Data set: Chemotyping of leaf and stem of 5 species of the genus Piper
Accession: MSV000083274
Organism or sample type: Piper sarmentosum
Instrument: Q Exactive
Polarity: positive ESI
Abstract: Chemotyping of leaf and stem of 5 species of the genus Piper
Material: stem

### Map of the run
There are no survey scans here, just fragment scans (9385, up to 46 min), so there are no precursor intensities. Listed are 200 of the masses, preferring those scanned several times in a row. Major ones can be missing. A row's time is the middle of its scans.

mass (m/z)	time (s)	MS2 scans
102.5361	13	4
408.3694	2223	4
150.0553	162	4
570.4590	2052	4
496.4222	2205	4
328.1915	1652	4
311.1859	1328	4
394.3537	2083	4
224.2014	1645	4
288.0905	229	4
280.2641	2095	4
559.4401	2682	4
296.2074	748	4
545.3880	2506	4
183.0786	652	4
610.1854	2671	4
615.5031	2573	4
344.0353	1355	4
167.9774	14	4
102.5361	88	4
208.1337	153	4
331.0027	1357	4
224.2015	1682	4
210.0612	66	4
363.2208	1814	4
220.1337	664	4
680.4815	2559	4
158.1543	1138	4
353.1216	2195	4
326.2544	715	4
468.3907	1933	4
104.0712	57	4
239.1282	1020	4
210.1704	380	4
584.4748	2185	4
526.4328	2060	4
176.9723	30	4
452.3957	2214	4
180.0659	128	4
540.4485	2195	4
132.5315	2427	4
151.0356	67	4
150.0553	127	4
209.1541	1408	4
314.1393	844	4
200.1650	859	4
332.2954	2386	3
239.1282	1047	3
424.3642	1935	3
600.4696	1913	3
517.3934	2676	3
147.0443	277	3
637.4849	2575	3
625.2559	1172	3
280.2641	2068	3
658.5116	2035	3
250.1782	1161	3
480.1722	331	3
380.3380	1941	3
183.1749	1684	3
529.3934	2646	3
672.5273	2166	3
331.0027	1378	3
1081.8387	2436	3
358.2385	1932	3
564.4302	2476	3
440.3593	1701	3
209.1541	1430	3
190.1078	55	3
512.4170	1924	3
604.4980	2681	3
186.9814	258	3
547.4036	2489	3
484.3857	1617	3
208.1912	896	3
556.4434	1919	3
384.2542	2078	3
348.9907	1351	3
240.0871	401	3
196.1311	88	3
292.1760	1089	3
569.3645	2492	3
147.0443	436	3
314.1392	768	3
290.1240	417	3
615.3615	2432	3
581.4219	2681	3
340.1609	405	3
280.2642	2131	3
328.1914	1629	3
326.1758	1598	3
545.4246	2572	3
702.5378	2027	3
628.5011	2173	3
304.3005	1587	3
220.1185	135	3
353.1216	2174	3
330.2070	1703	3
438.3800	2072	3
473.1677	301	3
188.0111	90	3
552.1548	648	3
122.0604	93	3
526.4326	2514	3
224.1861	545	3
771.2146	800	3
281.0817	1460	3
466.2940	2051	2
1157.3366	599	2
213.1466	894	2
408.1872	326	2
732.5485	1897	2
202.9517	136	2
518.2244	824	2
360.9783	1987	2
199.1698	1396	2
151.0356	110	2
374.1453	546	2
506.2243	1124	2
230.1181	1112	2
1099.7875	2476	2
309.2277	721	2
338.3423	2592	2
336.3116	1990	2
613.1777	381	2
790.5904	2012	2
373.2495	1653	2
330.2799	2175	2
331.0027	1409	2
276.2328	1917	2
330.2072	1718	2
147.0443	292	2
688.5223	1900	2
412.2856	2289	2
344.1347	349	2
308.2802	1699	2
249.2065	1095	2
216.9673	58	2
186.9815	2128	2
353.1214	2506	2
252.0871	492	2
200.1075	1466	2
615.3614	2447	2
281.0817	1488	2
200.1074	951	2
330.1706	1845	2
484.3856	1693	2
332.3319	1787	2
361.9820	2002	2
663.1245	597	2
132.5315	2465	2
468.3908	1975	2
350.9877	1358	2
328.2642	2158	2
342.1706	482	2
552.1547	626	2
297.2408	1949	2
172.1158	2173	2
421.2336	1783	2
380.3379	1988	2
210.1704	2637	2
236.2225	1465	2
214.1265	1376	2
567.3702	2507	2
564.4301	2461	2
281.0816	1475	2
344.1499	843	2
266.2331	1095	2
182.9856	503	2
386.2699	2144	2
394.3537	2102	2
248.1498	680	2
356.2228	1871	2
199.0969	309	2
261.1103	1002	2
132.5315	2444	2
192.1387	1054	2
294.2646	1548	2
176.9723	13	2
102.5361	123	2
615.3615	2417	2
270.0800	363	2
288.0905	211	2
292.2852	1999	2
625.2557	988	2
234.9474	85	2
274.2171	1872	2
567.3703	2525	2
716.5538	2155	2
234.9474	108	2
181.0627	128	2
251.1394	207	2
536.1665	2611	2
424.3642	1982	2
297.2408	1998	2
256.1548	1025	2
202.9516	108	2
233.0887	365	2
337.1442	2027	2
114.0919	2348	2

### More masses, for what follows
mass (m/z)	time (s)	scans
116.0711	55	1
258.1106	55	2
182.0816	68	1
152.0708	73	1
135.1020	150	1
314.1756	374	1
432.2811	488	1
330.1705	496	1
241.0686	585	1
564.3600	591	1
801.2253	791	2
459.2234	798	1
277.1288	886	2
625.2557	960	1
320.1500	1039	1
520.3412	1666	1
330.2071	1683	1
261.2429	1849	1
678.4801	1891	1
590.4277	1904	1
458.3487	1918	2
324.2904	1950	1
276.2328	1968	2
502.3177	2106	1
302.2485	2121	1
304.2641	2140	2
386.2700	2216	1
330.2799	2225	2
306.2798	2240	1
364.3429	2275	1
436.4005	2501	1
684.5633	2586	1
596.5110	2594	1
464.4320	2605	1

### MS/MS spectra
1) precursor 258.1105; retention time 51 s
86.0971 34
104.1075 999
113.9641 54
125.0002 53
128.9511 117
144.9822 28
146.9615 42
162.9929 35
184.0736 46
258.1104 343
Level 2: Glycero-3-phosphocholine | C8H21NO6P | [M]+ | C[N+](C)(C)CCOP(=O)(O)OCC(O)CO.
Fragment ions:
  m/z 258.1104 precursor
  m/z 184.0736 C5H15NO4P+
  m/z 125.0002 C2H6O4P+
  m/z 104.1075 C5H14NO+
  m/z 86.0971 C5H12N+

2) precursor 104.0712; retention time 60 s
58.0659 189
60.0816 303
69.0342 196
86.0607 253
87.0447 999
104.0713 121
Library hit: gamma-Aminobutyric acid; C4H9NO2; [M+H]+; NCCCC(=O)O.
Fragment ions:
  m/z 104.0713 precursor
  m/z 87.0447 C4H7O2+
  m/z 86.0607 C4H8NO+
  m/z 69.0342 C4H5O+
  m/z 60.0816 C3H10N+

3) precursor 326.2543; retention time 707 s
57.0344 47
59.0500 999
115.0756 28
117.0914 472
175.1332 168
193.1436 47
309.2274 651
[M+NH4]+ of C15H32O6, probably PPG (5), CC(O)COC(C)COC(C)COC(C)COC(C)CO. Confidence 0.70. Likely class: Organooxygen compounds.
Possible structures for C15H32O6 [M+NH4]+ (probability):
  PPG (5), CC(O)COC(C)COC(C)COC(C)COC(C)CO: 70%
  OCCCOCCCOCCCOCCCOCCCO: 9%
  CC(O)COCC(C)OC(C)COCC(C)OC(C)CO: 3%
  something else: 18%
Fragment ions:
  m/z 309.2274 C15H33O6+
  m/z 193.1436 C9H21O4+
  m/z 175.1332 C9H19O3+
  m/z 117.0914 C6H13O2+
  m/z 59.0500 C3H7O+
  m/z 57.0344 C3H5O+

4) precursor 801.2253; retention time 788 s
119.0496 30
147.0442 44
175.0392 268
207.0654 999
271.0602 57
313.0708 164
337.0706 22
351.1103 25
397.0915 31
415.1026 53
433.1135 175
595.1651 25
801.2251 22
Tentatively 6'''-O-Sinapoylsaponarin, COc1cc(C=CC(=O)OCC2OC(Oc3cc4oc(-c5ccc(O)cc5)cc(=O)c4c(O)c3C3OC(CO)C(O)C(O)C3O)C(O)C(O)C2O)cc(OC)c1O or a related isomer (C38H40O19, [M+H]+). Confidence 0.52. Likely class: Flavonoids.
Possible structures for C38H40O19 [M+H]+ (probability):
  6'''-O-Sinapoylsaponarin, COc1cc(C=CC(=O)OCC2OC(Oc3cc4oc(-c5ccc(O)cc5)cc(=O)c4c(O)c3C3OC(CO)C(O)C(O)C3O)C(O)C(O)C2O)cc(OC)c1O: 14%
  2''-O-(6-sinapoylglucosyl)isovitexin, COc1cc(C=CC(=O)OCC2OC(OC3C(c4c(O)cc5oc(-c6ccc(O)cc6)cc(=O)c5c4O)OC(CO)C(O)C3O)C(O)C(O)C2O)cc(OC)c1O: 9%
  something else: 77%
Fragment ions:
  m/z 801.2251 precursor
  m/z 433.1135 C21H21O10+
  m/z 415.1026 C21H19O9+
  m/z 313.0708 C17H13O6+
  m/z 271.0602 C15H11O5+
  m/z 207.0654 C11H11O4+
  m/z 175.0392 C10H7O3+
  m/z 147.0442 C9H7O2+

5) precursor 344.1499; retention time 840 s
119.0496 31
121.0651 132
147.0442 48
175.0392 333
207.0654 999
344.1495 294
Level 2: N-trans-Sinapoyltyramine | C19H21NO5 | [M+H]+ | C(=CC(=O)NCCc1ccc(O)cc1)c1cc(OC)c(O)c(OC)c1 Regioisomers cannot be ruled out by MS2.
Fragment ions:
  m/z 344.1495 precursor
  m/z 207.0654 C11H11O4+ (*C(=O)C=Cc1cc(OC)c(O)c(OC)c1)
  m/z 175.0392 C10H7O3+
  m/z 147.0442 C9H7O2+ coumaroyl acylium
  m/z 121.0651 C8H9O+ (*CCc1ccc(O)cc1)
  m/z 119.0496 C8H7O+

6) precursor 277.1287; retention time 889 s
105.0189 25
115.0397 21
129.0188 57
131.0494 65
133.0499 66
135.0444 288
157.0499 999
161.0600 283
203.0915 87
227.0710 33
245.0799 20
[M+H]+ of C12H20O7, probably Triethyl citrate, CCOC(=O)CC(O)(CC(=O)OCC)C(=O)OCC. Confidence 0.83.
Possible structures for C12H20O7 [M+H]+ (probability):
  Triethyl citrate, CCOC(=O)CC(O)(CC(=O)OCC)C(=O)OCC: 83%
  something else: 17%
Fragment ions:
  m/z 203.0915 C9H15O5+
  m/z 161.0600 C10H9O2+
  m/z 157.0499 C7H9O4+
  m/z 135.0444 C8H7O2+
  m/z 133.0499 C5H9O4+
  m/z 131.0494 C9H7O+
  m/z 129.0188 C5H5O4+

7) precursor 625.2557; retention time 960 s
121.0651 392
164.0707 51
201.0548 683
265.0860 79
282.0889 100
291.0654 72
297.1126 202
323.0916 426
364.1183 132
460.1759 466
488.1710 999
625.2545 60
Tentatively Cannabisin D, COc1cc(C2c3cc(O)c(OC)cc3C=C(C(=O)NCCc3ccc(O)cc3)C2C(=O)NCCc2ccc(O)cc2)ccc1O or a related isomer (C36H36N2O8, [M+H]+). Confidence 0.52.
Possible structures for C36H36N2O8 [M+H]+ (probability):
  Cannabisin D, COc1cc(C2c3cc(O)c(OC)cc3C=C(C(=O)NCCc3ccc(O)cc3)C2C(=O)NCCc2ccc(O)cc2)ccc1O: 32%
  COc1cc(C2c3cc(O)c(OC)cc3C(=CC(=O)NCCc3ccc(O)cc3)C2C(=O)NCCc2ccc(O)cc2)ccc1O: 8%
  Grossamide or its isomer, COc1cc(C2Oc3c(OC)cc(C=CC(=O)NCCc4ccc(O)cc4)cc3C2C(=O)NCCc2ccc(O)cc2)ccc1O: 6%
  Heliotropamide, COc1cc(C=C2C(=O)N(CCc3ccc(O)cc3)C(c3ccc(O)c(OC)c3)C2C(=O)NCCc2ccc(O)cc2)ccc1O: 3%
  COc1cc(C=C(C(=O)NCCc2ccc(O)cc2)C(=Cc2ccc(O)c(OC)c2)C(=O)NCCc2ccc(O)cc2)ccc1O: 3%
  something else: 48%
Fragment ions:
  m/z 625.2545 precursor
  m/z 488.1710 C28H26NO7+
  m/z 460.1759 C27H26NO6+
  m/z 364.1183 C21H18NO5+
  m/z 323.0916 C19H15O5+
  m/z 297.1126 C18H17O4+
  m/z 291.0654 C18H11O4+
  m/z 282.0889 C17H14O4+•
  m/z 265.0860 C17H13O3+
  m/z 201.0548 C12H9O3+
  m/z 164.0707 C9H10NO2+
  m/z 121.0651 C8H9O+

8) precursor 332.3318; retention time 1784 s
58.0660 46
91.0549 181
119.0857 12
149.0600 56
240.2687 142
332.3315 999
Benzyl-dimethyl-tetradecylammonium, CCCCCCCCCCCCCC[N+](C)(C)Cc1ccccc1 or a close isomer (C23H42N, [M]+). Confidence 0.95.
Fragment ions:
  m/z 332.3315 precursor
  m/z 240.2687 C16H34N+
  m/z 119.0857 C9H11+
  m/z 91.0549 C7H7+
  m/z 58.0660 C3H8N+

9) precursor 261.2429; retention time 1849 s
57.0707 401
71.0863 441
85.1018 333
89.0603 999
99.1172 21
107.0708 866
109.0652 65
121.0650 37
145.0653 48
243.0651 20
[M+H]+ of C15H32O3; probably 2-(2-undecoxyethoxy)ethanol, CCCCCCCCCCCOCCOCCO or a near isomer. Confidence 0.74. Likely class: Organooxygen compounds.
Fragment ions:
  m/z 107.0708 C4H11O3+
  m/z 85.1018 C6H13+
  m/z 71.0863 C5H11+
  m/z 57.0707 C4H9+

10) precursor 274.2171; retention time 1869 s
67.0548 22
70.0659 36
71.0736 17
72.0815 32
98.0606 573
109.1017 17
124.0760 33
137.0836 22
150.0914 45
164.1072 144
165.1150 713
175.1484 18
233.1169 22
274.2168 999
Tentatively the lipid FA 14:4 amide of pyrrolidine (C18H27NO, [M+H]+). Confidence 0.65.
Fragment ions:
  m/z 274.2168 precursor
  m/z 165.1150 C10H15NO+•
  m/z 164.1072 C10H14NO+
  m/z 150.0914 C9H12NO+
  m/z 124.0760 C7H10NO+
  m/z 98.0606 C5H8NO+
  m/z 72.0815 C4H10N+
  m/z 70.0659 C4H8N+

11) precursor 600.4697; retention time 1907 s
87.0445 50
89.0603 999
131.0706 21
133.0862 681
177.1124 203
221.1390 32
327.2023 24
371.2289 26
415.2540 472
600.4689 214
[M+NH4]+ of C30H62O10; probably Polidocanol, CCCCCCCCCCCCOCCOCCOCCOCCOCCOCCOCCOCCOCCO or a near isomer. Confidence 0.86.
Fragment ions:
  m/z 600.4689 precursor
  m/z 415.2540 C18H39O10+
  m/z 177.1124 C8H17O4+
  m/z 133.0862 C6H13O3+
  m/z 89.0603 C4H9O2+
  m/z 87.0445 C4H7O2+

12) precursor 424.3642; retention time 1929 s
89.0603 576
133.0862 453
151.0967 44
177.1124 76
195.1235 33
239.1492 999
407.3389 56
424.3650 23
[M+NH4]+ of C22H46O6; probably Laureth-5, CCCCCCCCCCCCOCCOCCOCCOCCOCCO or a near isomer. Confidence 0.77. Likely class: Organooxygen compounds.
Possible structures for C22H46O6 [M+NH4]+ (probability):
  Laureth-5, CCCCCCCCCCCCOCCOCCOCCOCCOCCO: 49%
  CCCCCCCCCCC(C)OCCOCCOCCOCCOCCO: 17%
  CCCCCCCCCC(CC)OCCOCCOCCOCCOCCO: 9%
  CCCCCCCC(CCCC)OCCOCCOCCOCCOCCO: 4%
  something else: 21%
Fragment ions:
  m/z 424.3650 precursor
  m/z 239.1492 C10H23O6+
  m/z 151.0967 C6H15O4+

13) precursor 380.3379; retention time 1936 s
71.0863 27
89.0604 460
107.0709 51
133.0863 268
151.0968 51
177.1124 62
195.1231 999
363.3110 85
Tentatively 3,6,9,12-Tetraoxatetracosan-1-ol, CCCCCCCCCCCCOCCOCCOCCOCCO or a related isomer (C20H42O5, [M+NH4]+). Confidence 0.69.
Fragment ions:
  m/z 363.3110 C20H43O5+
  m/z 195.1231 C8H19O5+
  m/z 151.0968 C6H15O4+
  m/z 107.0709 C4H11O3+

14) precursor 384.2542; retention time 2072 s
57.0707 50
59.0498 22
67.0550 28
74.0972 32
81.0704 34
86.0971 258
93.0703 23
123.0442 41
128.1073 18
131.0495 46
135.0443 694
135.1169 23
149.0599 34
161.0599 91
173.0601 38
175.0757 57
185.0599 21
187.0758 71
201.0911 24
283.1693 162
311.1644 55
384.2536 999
[M+H]+, C24H33NO3, CC(C)CNC(=O)C=CC=CCCCCCCC=Cc1ccc2c(c1)OCO2, guineensine [level 2] The spectrum does not place double bonds or branches.
Fragment ions:
  m/z 384.2536 precursor
  m/z 311.1644 C20H23O3+
  m/z 283.1693 C19H23O2+
  m/z 201.0911 C13H13O2+
  m/z 187.0758 C12H11O2+
  m/z 185.0599 C12H9O2+
  m/z 175.0757 C11H11O2+
  m/z 173.0601 C11H9O2+
  m/z 161.0599 C10H9O2+
  m/z 149.0599 C9H9O2+
  m/z 135.0443 C8H7O2+
  m/z 131.0495 C9H7O+
  m/z 128.1073 C7H14NO+
  m/z 123.0442 C7H7O2+
  m/z 86.0971 C5H12N+
  m/z 81.0704 C6H9+
  m/z 74.0972 C4H12N+
  m/z 67.0550 C5H7+
  m/z 57.0707 C4H9+

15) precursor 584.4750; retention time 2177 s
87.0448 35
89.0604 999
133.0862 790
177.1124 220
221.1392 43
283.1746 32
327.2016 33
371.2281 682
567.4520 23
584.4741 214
Tentatively CCCCCCCCCCCCCCOCCOCCOCCOCCOCCOCCOCCOCCO or a related isomer (C30H62O9, [M+NH4]+). Confidence 0.60.
Fragment ions:
  m/z 584.4741 precursor
  m/z 371.2281 C16H35O9+
  m/z 221.1392 C10H21O5+
  m/z 177.1124 C8H17O4+
  m/z 133.0862 C6H13O3+
  m/z 89.0604 C4H9O2+

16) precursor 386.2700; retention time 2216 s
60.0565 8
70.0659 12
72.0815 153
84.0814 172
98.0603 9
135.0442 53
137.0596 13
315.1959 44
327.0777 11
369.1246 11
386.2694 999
Tentatively O=C(CCCCCCCCCCC=Cc1ccc2c(c1)OCO2)N1CCCC1 or a related isomer (C24H35NO3, [M+H]+). Confidence 0.51.
Fragment ions:
  m/z 386.2694 precursor
  m/z 315.1959 C20H27O3+
  m/z 137.0596 C8H9O2+
  m/z 135.0442 C8H7O2+
  m/z 98.0603 C5H8NO+
  m/z 84.0814 C5H10N+
  m/z 72.0815 C4H10N+
  m/z 70.0659 C4H8N+

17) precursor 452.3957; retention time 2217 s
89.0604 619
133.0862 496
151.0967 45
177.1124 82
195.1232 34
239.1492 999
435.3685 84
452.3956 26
Tentatively CCCCCCCCCCCCCCOCCOCCOCCOCCOCCO or a related isomer (C24H50O6, [M+NH4]+). Confidence 0.60.
Fragment ions:
  m/z 452.3956 precursor
  m/z 435.3685 C24H51O6+
  m/z 239.1492 C10H23O6+
  m/z 151.0967 C6H15O4+

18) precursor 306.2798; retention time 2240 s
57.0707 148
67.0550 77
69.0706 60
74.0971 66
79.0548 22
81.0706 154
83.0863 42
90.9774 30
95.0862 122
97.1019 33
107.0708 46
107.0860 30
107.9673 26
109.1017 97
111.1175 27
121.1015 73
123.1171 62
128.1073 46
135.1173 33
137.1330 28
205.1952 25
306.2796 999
Tentatively the lipid FA 16:3 amide of isobutylamine (C20H35NO, [M+H]+). Confidence 0.53.
Fragment ions:
  m/z 306.2796 precursor
  m/z 205.1952 C15H25+
  m/z 137.1330 C10H17+
  m/z 135.1173 C10H15+
  m/z 128.1073 C7H14NO+
  m/z 123.1171 C9H15+
  m/z 121.1015 C9H13+
  m/z 111.1175 C8H15+
  m/z 109.1017 C8H13+
  m/z 107.0860 C8H11+
  m/z 97.1019 C7H13+
  m/z 95.0862 C7H11+
  m/z 83.0863 C6H11+
  m/z 81.0706 C6H9+
  m/z 79.0548 C6H7+
  m/z 74.0971 C4H12N+
  m/z 69.0706 C5H9+
  m/z 67.0550 C5H7+
  m/z 57.0707 C4H9+

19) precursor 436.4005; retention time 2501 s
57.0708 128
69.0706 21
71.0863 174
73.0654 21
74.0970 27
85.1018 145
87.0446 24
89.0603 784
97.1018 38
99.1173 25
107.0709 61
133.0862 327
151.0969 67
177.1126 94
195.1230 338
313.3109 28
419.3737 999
[M+NH4]+ of C24H50O5; probably 2-[2-[2-(2-hexadecoxyethoxy)ethoxy]ethoxy]ethanol, CCCCCCCCCCCCCCCCOCCOCCOCCOCCO or a near isomer. Confidence 0.71.
Fragment ions:
  m/z 419.3737 C24H51O5+
  m/z 195.1230 C8H19O5+
  m/z 151.0969 C6H15O4+
  m/z 107.0709 C4H11O3+
  m/z 85.1018 C6H13+
  m/z 71.0863 C5H11+
  m/z 57.0708 C4H9+

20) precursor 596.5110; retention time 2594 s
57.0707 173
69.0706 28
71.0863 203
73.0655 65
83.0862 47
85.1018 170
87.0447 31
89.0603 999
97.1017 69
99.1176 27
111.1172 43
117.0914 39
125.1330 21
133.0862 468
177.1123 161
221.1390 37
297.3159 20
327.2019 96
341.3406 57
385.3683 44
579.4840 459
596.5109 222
Tentatively CCCCCCCCCCCCCCCCCCOCCOCCOCCOCCOCCOCCOCCO or a related isomer (C32H66O8, [M+NH4]+). Confidence 0.58.
Fragment ions:
  m/z 596.5109 precursor
  m/z 579.4840 C32H67O8+
  m/z 327.2019 C14H31O8+
  m/z 111.1172 C8H15+
  m/z 97.1017 C7H13+
  m/z 85.1018 C6H13+
  m/z 83.0862 C6H11+
  m/z 73.0655 C4H9O+
  m/z 71.0863 C5H11+
  m/z 57.0707 C4H9+

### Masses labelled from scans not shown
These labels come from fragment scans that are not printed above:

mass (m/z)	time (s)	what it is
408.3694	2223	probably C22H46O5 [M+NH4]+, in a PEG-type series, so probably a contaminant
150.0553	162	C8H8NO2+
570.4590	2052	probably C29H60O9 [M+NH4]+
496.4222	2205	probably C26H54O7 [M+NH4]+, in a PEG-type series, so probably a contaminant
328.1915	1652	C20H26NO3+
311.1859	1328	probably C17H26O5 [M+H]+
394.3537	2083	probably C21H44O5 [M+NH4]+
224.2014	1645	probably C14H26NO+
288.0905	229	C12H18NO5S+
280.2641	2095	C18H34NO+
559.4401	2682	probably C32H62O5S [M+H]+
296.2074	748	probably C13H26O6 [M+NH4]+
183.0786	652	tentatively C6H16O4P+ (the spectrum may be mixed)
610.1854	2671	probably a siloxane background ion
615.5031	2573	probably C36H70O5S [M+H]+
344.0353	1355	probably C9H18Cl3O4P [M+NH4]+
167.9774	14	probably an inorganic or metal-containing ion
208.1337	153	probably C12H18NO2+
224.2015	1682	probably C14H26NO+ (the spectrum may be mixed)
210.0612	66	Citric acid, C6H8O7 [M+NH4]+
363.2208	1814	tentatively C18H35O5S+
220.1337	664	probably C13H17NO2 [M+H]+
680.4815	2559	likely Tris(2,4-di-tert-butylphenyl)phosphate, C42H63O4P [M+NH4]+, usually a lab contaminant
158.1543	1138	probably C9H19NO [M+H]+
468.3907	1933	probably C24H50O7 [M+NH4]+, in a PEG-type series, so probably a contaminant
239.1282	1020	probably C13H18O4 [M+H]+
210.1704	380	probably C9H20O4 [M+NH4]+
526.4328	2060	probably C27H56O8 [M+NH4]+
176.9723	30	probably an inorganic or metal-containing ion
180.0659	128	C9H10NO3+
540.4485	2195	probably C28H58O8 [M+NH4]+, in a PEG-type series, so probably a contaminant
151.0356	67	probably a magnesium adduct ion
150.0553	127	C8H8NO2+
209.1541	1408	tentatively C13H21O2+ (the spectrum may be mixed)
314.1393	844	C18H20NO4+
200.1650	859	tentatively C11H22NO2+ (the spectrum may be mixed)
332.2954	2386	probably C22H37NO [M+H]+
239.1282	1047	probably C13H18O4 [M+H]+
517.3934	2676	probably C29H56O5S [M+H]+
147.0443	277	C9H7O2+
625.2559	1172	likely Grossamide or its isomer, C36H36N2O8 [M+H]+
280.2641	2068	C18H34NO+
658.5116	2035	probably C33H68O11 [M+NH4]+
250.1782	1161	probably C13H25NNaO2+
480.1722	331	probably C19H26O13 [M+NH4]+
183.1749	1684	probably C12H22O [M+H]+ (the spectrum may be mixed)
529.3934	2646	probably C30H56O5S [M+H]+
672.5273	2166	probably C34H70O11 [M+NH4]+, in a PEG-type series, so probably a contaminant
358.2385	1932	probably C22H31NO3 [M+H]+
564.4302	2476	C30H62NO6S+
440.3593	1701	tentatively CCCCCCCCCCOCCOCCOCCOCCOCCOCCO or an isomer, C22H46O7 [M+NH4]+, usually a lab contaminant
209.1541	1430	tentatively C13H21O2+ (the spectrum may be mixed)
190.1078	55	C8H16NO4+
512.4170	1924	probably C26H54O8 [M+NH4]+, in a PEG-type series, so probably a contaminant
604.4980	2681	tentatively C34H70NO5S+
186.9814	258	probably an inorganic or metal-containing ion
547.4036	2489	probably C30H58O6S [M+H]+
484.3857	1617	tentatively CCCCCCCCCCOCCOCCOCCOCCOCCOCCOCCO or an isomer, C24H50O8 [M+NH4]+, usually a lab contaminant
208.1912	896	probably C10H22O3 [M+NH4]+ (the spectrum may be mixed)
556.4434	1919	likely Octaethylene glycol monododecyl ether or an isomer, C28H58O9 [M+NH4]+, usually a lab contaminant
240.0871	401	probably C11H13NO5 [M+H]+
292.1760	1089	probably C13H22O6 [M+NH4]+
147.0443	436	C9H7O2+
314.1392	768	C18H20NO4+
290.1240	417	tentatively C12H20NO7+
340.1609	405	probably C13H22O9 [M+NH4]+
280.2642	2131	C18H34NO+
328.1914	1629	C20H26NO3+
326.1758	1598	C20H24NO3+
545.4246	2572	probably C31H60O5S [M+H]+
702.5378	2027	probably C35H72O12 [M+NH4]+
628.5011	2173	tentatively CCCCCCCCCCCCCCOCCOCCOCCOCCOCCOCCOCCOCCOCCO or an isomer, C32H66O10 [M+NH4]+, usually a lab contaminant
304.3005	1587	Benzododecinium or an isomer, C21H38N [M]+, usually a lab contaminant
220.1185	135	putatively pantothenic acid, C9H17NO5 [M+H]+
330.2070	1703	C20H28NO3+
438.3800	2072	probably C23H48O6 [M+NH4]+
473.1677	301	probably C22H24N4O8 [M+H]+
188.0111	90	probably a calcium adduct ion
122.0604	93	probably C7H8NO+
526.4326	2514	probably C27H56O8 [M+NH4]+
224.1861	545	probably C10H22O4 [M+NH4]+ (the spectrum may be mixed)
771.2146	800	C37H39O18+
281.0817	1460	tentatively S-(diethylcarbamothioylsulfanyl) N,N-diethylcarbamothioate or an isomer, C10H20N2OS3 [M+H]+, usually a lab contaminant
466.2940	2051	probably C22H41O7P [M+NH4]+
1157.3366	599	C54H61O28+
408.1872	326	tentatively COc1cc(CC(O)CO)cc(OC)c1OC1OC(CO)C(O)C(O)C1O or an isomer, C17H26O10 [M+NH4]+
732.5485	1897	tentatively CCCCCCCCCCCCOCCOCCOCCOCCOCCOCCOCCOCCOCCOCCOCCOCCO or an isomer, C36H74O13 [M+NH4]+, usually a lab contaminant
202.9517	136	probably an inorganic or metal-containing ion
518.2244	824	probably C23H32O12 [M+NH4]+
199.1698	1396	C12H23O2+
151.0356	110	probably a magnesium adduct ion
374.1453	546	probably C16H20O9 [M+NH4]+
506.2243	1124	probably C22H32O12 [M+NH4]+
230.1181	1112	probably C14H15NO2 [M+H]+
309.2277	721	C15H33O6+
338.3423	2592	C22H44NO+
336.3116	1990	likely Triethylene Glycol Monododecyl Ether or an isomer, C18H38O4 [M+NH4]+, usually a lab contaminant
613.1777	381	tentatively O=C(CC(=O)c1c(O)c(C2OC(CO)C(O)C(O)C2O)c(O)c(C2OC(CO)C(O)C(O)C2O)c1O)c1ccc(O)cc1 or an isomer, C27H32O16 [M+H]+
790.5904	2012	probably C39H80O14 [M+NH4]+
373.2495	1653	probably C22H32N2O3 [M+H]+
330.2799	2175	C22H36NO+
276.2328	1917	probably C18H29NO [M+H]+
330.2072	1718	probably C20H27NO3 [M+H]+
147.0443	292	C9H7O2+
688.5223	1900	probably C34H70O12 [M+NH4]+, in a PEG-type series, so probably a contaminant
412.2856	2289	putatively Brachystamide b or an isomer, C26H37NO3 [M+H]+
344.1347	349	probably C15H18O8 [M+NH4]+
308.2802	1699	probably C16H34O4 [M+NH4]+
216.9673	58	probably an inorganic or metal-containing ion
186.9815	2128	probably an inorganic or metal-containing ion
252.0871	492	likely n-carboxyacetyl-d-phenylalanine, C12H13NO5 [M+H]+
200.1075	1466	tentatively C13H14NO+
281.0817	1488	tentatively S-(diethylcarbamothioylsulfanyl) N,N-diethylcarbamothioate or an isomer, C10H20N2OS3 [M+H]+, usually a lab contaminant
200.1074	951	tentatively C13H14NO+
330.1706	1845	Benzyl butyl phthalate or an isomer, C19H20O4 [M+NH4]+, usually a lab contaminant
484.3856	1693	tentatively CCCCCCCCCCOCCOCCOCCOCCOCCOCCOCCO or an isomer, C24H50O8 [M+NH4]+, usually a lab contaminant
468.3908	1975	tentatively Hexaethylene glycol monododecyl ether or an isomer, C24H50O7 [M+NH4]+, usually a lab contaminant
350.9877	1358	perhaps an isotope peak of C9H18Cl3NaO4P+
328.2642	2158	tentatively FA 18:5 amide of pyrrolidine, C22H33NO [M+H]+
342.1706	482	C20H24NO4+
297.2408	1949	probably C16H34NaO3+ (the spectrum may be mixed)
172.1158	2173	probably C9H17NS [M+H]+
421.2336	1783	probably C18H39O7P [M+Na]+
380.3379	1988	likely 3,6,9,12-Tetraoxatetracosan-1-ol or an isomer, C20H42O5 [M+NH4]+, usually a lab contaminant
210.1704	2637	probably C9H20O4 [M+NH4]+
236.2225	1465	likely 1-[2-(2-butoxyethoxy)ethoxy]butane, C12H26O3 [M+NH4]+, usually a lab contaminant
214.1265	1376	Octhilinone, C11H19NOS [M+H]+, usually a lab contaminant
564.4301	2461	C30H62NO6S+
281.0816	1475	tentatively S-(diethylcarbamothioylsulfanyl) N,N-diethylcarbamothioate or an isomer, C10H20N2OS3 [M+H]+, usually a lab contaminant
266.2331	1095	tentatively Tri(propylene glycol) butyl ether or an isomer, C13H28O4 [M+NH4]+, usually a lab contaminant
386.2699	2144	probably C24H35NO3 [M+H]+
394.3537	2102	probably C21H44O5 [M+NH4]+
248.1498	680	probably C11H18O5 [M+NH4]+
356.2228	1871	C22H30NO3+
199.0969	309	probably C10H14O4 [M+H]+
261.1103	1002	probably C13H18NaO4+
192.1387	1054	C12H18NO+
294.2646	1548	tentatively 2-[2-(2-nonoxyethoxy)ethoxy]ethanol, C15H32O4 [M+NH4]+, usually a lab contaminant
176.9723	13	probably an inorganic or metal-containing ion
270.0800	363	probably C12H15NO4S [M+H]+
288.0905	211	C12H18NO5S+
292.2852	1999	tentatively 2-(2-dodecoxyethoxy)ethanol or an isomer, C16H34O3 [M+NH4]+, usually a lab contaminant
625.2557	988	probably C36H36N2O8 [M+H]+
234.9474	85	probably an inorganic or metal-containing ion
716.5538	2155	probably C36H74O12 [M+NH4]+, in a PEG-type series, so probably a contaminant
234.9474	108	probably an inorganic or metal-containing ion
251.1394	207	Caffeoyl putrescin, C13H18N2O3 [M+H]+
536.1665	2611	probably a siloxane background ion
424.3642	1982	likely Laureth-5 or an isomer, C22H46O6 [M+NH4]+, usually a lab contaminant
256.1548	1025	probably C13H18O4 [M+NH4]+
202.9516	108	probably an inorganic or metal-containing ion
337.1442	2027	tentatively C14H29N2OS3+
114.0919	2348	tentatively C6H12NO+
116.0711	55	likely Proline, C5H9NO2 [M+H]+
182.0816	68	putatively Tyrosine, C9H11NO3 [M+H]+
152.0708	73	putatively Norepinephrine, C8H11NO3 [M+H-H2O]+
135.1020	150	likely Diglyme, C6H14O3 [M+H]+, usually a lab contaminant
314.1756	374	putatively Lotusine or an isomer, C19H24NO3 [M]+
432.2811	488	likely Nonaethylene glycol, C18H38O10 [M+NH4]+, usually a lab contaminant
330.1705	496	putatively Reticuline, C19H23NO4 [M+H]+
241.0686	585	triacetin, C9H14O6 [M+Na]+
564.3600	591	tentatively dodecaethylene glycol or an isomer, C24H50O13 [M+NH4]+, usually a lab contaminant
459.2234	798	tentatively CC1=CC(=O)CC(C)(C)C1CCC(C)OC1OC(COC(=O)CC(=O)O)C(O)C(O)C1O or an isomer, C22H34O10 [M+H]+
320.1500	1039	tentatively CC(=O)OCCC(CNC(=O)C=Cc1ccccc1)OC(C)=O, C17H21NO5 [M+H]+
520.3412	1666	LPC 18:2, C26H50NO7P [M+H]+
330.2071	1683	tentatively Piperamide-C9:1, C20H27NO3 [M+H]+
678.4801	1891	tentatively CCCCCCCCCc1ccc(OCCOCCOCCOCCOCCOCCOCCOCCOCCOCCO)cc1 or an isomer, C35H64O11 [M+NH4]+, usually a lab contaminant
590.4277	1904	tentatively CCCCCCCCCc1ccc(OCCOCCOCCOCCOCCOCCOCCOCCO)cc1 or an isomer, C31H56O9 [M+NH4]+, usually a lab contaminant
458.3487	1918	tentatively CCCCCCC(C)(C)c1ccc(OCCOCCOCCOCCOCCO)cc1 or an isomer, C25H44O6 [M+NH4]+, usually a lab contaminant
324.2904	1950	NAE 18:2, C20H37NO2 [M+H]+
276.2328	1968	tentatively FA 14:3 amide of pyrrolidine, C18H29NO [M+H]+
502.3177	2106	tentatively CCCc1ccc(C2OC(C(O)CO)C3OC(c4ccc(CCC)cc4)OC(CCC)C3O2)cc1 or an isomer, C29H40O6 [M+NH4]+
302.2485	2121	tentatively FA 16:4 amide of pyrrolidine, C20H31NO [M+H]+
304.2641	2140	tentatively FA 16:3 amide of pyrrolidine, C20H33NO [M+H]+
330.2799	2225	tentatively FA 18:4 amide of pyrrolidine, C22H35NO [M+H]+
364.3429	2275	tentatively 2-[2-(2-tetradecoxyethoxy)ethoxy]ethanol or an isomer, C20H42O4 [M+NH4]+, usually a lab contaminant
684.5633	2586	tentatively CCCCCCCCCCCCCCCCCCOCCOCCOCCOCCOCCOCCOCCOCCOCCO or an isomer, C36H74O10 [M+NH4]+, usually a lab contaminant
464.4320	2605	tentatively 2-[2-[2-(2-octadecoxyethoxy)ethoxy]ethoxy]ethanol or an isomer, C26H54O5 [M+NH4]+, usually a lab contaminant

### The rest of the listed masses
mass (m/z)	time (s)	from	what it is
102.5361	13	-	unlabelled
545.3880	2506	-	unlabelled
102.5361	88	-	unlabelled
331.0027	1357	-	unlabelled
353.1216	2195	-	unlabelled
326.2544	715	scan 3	likely PPG (5), C15H32O6 [M+NH4]+, usually a lab contaminant
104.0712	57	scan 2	putatively gamma-Aminobutyric acid, C4H9NO2 [M+H]+
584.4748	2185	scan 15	tentatively CCCCCCCCCCCCCCOCCOCCOCCOCCOCCOCCOCCOCCO or an isomer, C30H62O9 [M+NH4]+, usually a lab contaminant
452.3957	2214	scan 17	tentatively CCCCCCCCCCCCCCOCCOCCOCCOCCOCCO or an isomer, C24H50O6 [M+NH4]+, usually a lab contaminant
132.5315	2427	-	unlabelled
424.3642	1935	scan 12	likely Laureth-5 or an isomer, C22H46O6 [M+NH4]+, usually a lab contaminant
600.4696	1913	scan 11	likely Polidocanol or an isomer, C30H62O10 [M+NH4]+, usually a lab contaminant
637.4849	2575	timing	probably [M+Na]+ of the molecule that gives 615.5031 (C36H70O5S)
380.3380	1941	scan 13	tentatively 3,6,9,12-Tetraoxatetracosan-1-ol or an isomer, C20H42O5 [M+NH4]+, usually a lab contaminant
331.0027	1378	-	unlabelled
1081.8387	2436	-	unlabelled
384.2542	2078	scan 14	putatively guineensine or an isomer, C24H33NO3 [M+H]+
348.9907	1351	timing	probably [M+Na]+ of the molecule that gives 344.0353 (C9H18Cl3O4P)
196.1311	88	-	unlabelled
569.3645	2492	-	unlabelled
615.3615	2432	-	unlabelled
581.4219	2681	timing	probably [M+Na]+ of the molecule that gives 559.4401 (C32H62O5S)
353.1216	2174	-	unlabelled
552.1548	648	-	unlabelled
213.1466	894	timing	probably [M+Na]+ of the molecule that gives 208.1912 (C10H22O3)
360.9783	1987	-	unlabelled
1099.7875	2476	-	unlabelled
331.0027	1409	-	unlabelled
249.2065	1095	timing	probably [M+H]+ of the molecule that gives 266.2331 (tentatively Tri(propylene glycol) butyl ether or an isomer), usually a lab contaminant
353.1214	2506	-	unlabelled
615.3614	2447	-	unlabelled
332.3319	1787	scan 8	Benzyl-dimethyl-tetradecylammonium or an isomer, C23H42N [M]+, usually a lab contaminant
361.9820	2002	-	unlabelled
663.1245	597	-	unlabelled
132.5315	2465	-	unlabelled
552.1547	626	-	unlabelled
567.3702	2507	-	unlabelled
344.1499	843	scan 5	putatively N-trans-Sinapoyltyramine, C19H21NO5 [M+H]+
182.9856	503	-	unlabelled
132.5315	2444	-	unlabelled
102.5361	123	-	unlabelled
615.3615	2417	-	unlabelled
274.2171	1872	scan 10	tentatively FA 14:4 amide of pyrrolidine, C18H27NO [M+H]+
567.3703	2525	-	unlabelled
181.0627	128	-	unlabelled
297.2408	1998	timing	probably [M+Na]+ of the molecule that gives 292.2852 (tentatively 2-(2-dodecoxyethoxy)ethanol or an isomer), usually a lab contaminant
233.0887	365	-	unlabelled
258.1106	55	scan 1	putatively Glycero-3-phosphocholine, C8H21NO6P [M]+
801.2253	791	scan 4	tentatively 6'''-O-Sinapoylsaponarin or an isomer, C38H40O19 [M+H]+
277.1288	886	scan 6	likely Triethyl citrate, C12H20O7 [M+H]+, usually a lab contaminant
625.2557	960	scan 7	tentatively Cannabisin D or an isomer, C36H36N2O8 [M+H]+
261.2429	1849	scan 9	likely 2-(2-undecoxyethoxy)ethanol or an isomer, C15H32O3 [M+H]+, usually a lab contaminant
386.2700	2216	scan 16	tentatively O=C(CCCCCCCCCCC=Cc1ccc2c(c1)OCO2)N1CCCC1 or an isomer, C24H35NO3 [M+H]+
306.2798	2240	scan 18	tentatively FA 16:3 amide of isobutylamine, C20H35NO [M+H]+
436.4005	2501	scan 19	likely 2-[2-[2-(2-hexadecoxyethoxy)ethoxy]ethoxy]ethanol or an isomer, C24H50O5 [M+NH4]+, usually a lab contaminant
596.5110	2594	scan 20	tentatively CCCCCCCCCCCCCCCCCCOCCOCCOCCOCCOCCOCCOCCO or an isomer, C32H66O8 [M+NH4]+, usually a lab contaminant

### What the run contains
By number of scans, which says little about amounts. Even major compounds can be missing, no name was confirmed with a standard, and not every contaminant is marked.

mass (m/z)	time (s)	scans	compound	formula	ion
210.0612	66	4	Citric acid	C6H8O7	[M+NH4]+
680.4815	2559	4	likely Tris(2,4-di-tert-butylphenyl)phosphate, usually a lab contaminant	C42H63O4P	[M+NH4]+
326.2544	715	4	likely PPG (5), usually a lab contaminant	C15H32O6	[M+NH4]+
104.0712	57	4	putatively gamma-Aminobutyric acid	C4H9NO2	[M+H]+
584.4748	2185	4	tentatively CCCCCCCCCCCCCCOCCOCCOCCOCCOCCOCCOCCOCCO or an isomer, usually a lab contaminant	C30H62O9	[M+NH4]+
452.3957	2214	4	tentatively CCCCCCCCCCCCCCOCCOCCOCCOCCOCCO or an isomer, usually a lab contaminant	C24H50O6	[M+NH4]+
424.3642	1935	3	likely Laureth-5 or an isomer, usually a lab contaminant	C22H46O6	[M+NH4]+
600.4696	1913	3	likely Polidocanol or an isomer, usually a lab contaminant	C30H62O10	[M+NH4]+
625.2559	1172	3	likely Grossamide or its isomer	C36H36N2O8	[M+H]+
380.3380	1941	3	tentatively 3,6,9,12-Tetraoxatetracosan-1-ol or an isomer, usually a lab contaminant	C20H42O5	[M+NH4]+
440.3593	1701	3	tentatively CCCCCCCCCCOCCOCCOCCOCCOCCOCCO or an isomer, usually a lab contaminant	C22H46O7	[M+NH4]+
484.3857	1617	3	tentatively CCCCCCCCCCOCCOCCOCCOCCOCCOCCOCCO or an isomer, usually a lab contaminant	C24H50O8	[M+NH4]+
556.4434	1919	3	likely Octaethylene glycol monododecyl ether or an isomer, usually a lab contaminant	C28H58O9	[M+NH4]+
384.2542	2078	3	putatively guineensine or an isomer	C24H33NO3	[M+H]+
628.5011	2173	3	tentatively CCCCCCCCCCCCCCOCCOCCOCCOCCOCCOCCOCCOCCOCCO or an isomer, usually a lab contaminant	C32H66O10	[M+NH4]+
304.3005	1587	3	Benzododecinium or an isomer, usually a lab contaminant	C21H38N	[M]+
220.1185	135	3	putatively pantothenic acid	C9H17NO5	[M+H]+
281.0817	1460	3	tentatively S-(diethylcarbamothioylsulfanyl) N,N-diethylcarbamothioate or an isomer, usually a lab contaminant	C10H20N2OS3	[M+H]+
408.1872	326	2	tentatively COc1cc(CC(O)CO)cc(OC)c1OC1OC(CO)C(O)C(O)C1O or an isomer	C17H26O10	[M+NH4]+
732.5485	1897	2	tentatively CCCCCCCCCCCCOCCOCCOCCOCCOCCOCCOCCOCCOCCOCCOCCOCCO or an isomer, usually a lab contaminant	C36H74O13	[M+NH4]+
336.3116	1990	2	likely Triethylene Glycol Monododecyl Ether or an isomer, usually a lab contaminant	C18H38O4	[M+NH4]+
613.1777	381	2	tentatively O=C(CC(=O)c1c(O)c(C2OC(CO)C(O)C(O)C2O)c(O)c(C2OC(CO)C(O)C(O)C2O)c1O)c1ccc(O)cc1 or an isomer	C27H32O16	[M+H]+
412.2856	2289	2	putatively Brachystamide b or an isomer	C26H37NO3	[M+H]+
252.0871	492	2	likely n-carboxyacetyl-d-phenylalanine	C12H13NO5	[M+H]+
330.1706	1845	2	Benzyl butyl phthalate or an isomer, usually a lab contaminant	C19H20O4	[M+NH4]+
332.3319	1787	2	Benzyl-dimethyl-tetradecylammonium or an isomer, usually a lab contaminant	C23H42N	[M]+
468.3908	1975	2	tentatively Hexaethylene glycol monododecyl ether or an isomer, usually a lab contaminant	C24H50O7	[M+NH4]+
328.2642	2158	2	tentatively FA 18:5 amide of pyrrolidine	C22H33NO	[M+H]+
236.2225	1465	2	likely 1-[2-(2-butoxyethoxy)ethoxy]butane, usually a lab contaminant	C12H26O3	[M+NH4]+
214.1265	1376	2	Octhilinone, usually a lab contaminant	C11H19NOS	[M+H]+
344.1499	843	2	putatively N-trans-Sinapoyltyramine	C19H21NO5	[M+H]+
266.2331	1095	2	tentatively Tri(propylene glycol) butyl ether or an isomer, usually a lab contaminant	C13H28O4	[M+NH4]+
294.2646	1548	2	tentatively 2-[2-(2-nonoxyethoxy)ethoxy]ethanol, usually a lab contaminant	C15H32O4	[M+NH4]+
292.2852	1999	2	tentatively 2-(2-dodecoxyethoxy)ethanol or an isomer, usually a lab contaminant	C16H34O3	[M+NH4]+
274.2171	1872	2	tentatively FA 14:4 amide of pyrrolidine	C18H27NO	[M+H]+
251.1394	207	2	Caffeoyl putrescin	C13H18N2O3	[M+H]+
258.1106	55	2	putatively Glycero-3-phosphocholine	C8H21NO6P	[M]+
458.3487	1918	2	tentatively CCCCCCC(C)(C)c1ccc(OCCOCCOCCOCCOCCO)cc1 or an isomer, usually a lab contaminant	C25H44O6	[M+NH4]+
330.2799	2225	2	tentatively FA 18:4 amide of pyrrolidine	C22H35NO	[M+H]+
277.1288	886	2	likely Triethyl citrate, usually a lab contaminant	C12H20O7	[M+H]+
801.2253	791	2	tentatively 6'''-O-Sinapoylsaponarin or an isomer	C38H40O19	[M+H]+
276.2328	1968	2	tentatively FA 14:3 amide of pyrrolidine	C18H29NO	[M+H]+
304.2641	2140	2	tentatively FA 16:3 amide of pyrrolidine	C20H33NO	[M+H]+
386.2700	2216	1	tentatively O=C(CCCCCCCCCCC=Cc1ccc2c(c1)OCO2)N1CCCC1 or an isomer	C24H35NO3	[M+H]+
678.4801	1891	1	tentatively CCCCCCCCCc1ccc(OCCOCCOCCOCCOCCOCCOCCOCCOCCOCCO)cc1 or an isomer, usually a lab contaminant	C35H64O11	[M+NH4]+
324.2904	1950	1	NAE 18:2	C20H37NO2	[M+H]+
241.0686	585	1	triacetin	C9H14O6	[M+Na]+
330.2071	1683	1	tentatively Piperamide-C9:1	C20H27NO3	[M+H]+
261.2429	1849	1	likely 2-(2-undecoxyethoxy)ethanol or an isomer, usually a lab contaminant	C15H32O3	[M+H]+
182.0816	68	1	putatively Tyrosine	C9H11NO3	[M+H]+
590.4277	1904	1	tentatively CCCCCCCCCc1ccc(OCCOCCOCCOCCOCCOCCOCCOCCO)cc1 or an isomer, usually a lab contaminant	C31H56O9	[M+NH4]+
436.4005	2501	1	likely 2-[2-[2-(2-hexadecoxyethoxy)ethoxy]ethoxy]ethanol or an isomer, usually a lab contaminant	C24H50O5	[M+NH4]+
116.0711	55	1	likely Proline	C5H9NO2	[M+H]+
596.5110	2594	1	tentatively CCCCCCCCCCCCCCCCCCOCCOCCOCCOCCOCCOCCOCCO or an isomer, usually a lab contaminant	C32H66O8	[M+NH4]+
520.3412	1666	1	LPC 18:2	C26H50NO7P	[M+H]+
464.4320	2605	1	tentatively 2-[2-[2-(2-octadecoxyethoxy)ethoxy]ethoxy]ethanol or an isomer, usually a lab contaminant	C26H54O5	[M+NH4]+
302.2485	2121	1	tentatively FA 16:4 amide of pyrrolidine	C20H31NO	[M+H]+
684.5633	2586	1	tentatively CCCCCCCCCCCCCCCCCCOCCOCCOCCOCCOCCOCCOCCOCCOCCO or an isomer, usually a lab contaminant	C36H74O10	[M+NH4]+
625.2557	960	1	tentatively Cannabisin D or an isomer	C36H36N2O8	[M+H]+
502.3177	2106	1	tentatively CCCc1ccc(C2OC(C(O)CO)C3OC(c4ccc(CCC)cc4)OC(CCC)C3O2)cc1 or an isomer	C29H40O6	[M+NH4]+
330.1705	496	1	putatively Reticuline	C19H23NO4	[M+H]+
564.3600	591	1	tentatively dodecaethylene glycol or an isomer, usually a lab contaminant	C24H50O13	[M+NH4]+
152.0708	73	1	putatively Norepinephrine	C8H11NO3	[M+H-H2O]+
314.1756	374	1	putatively Lotusine or an isomer	C19H24NO3	[M]+
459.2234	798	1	tentatively CC1=CC(=O)CC(C)(C)C1CCC(C)OC1OC(COC(=O)CC(=O)O)C(O)C(O)C1O or an isomer	C22H34O10	[M+H]+
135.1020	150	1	likely Diglyme, usually a lab contaminant	C6H14O3	[M+H]+
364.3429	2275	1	tentatively 2-[2-(2-tetradecoxyethoxy)ethoxy]ethanol or an isomer, usually a lab contaminant	C20H42O4	[M+NH4]+
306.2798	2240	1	tentatively FA 16:3 amide of isobutylamine	C20H35NO	[M+H]+
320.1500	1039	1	tentatively CC(=O)OCCC(CNC(=O)C=Cc1ccccc1)OC(C)=O	C17H21NO5	[M+H]+
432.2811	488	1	likely Nonaethylene glycol, usually a lab contaminant	C18H38O10	[M+NH4]+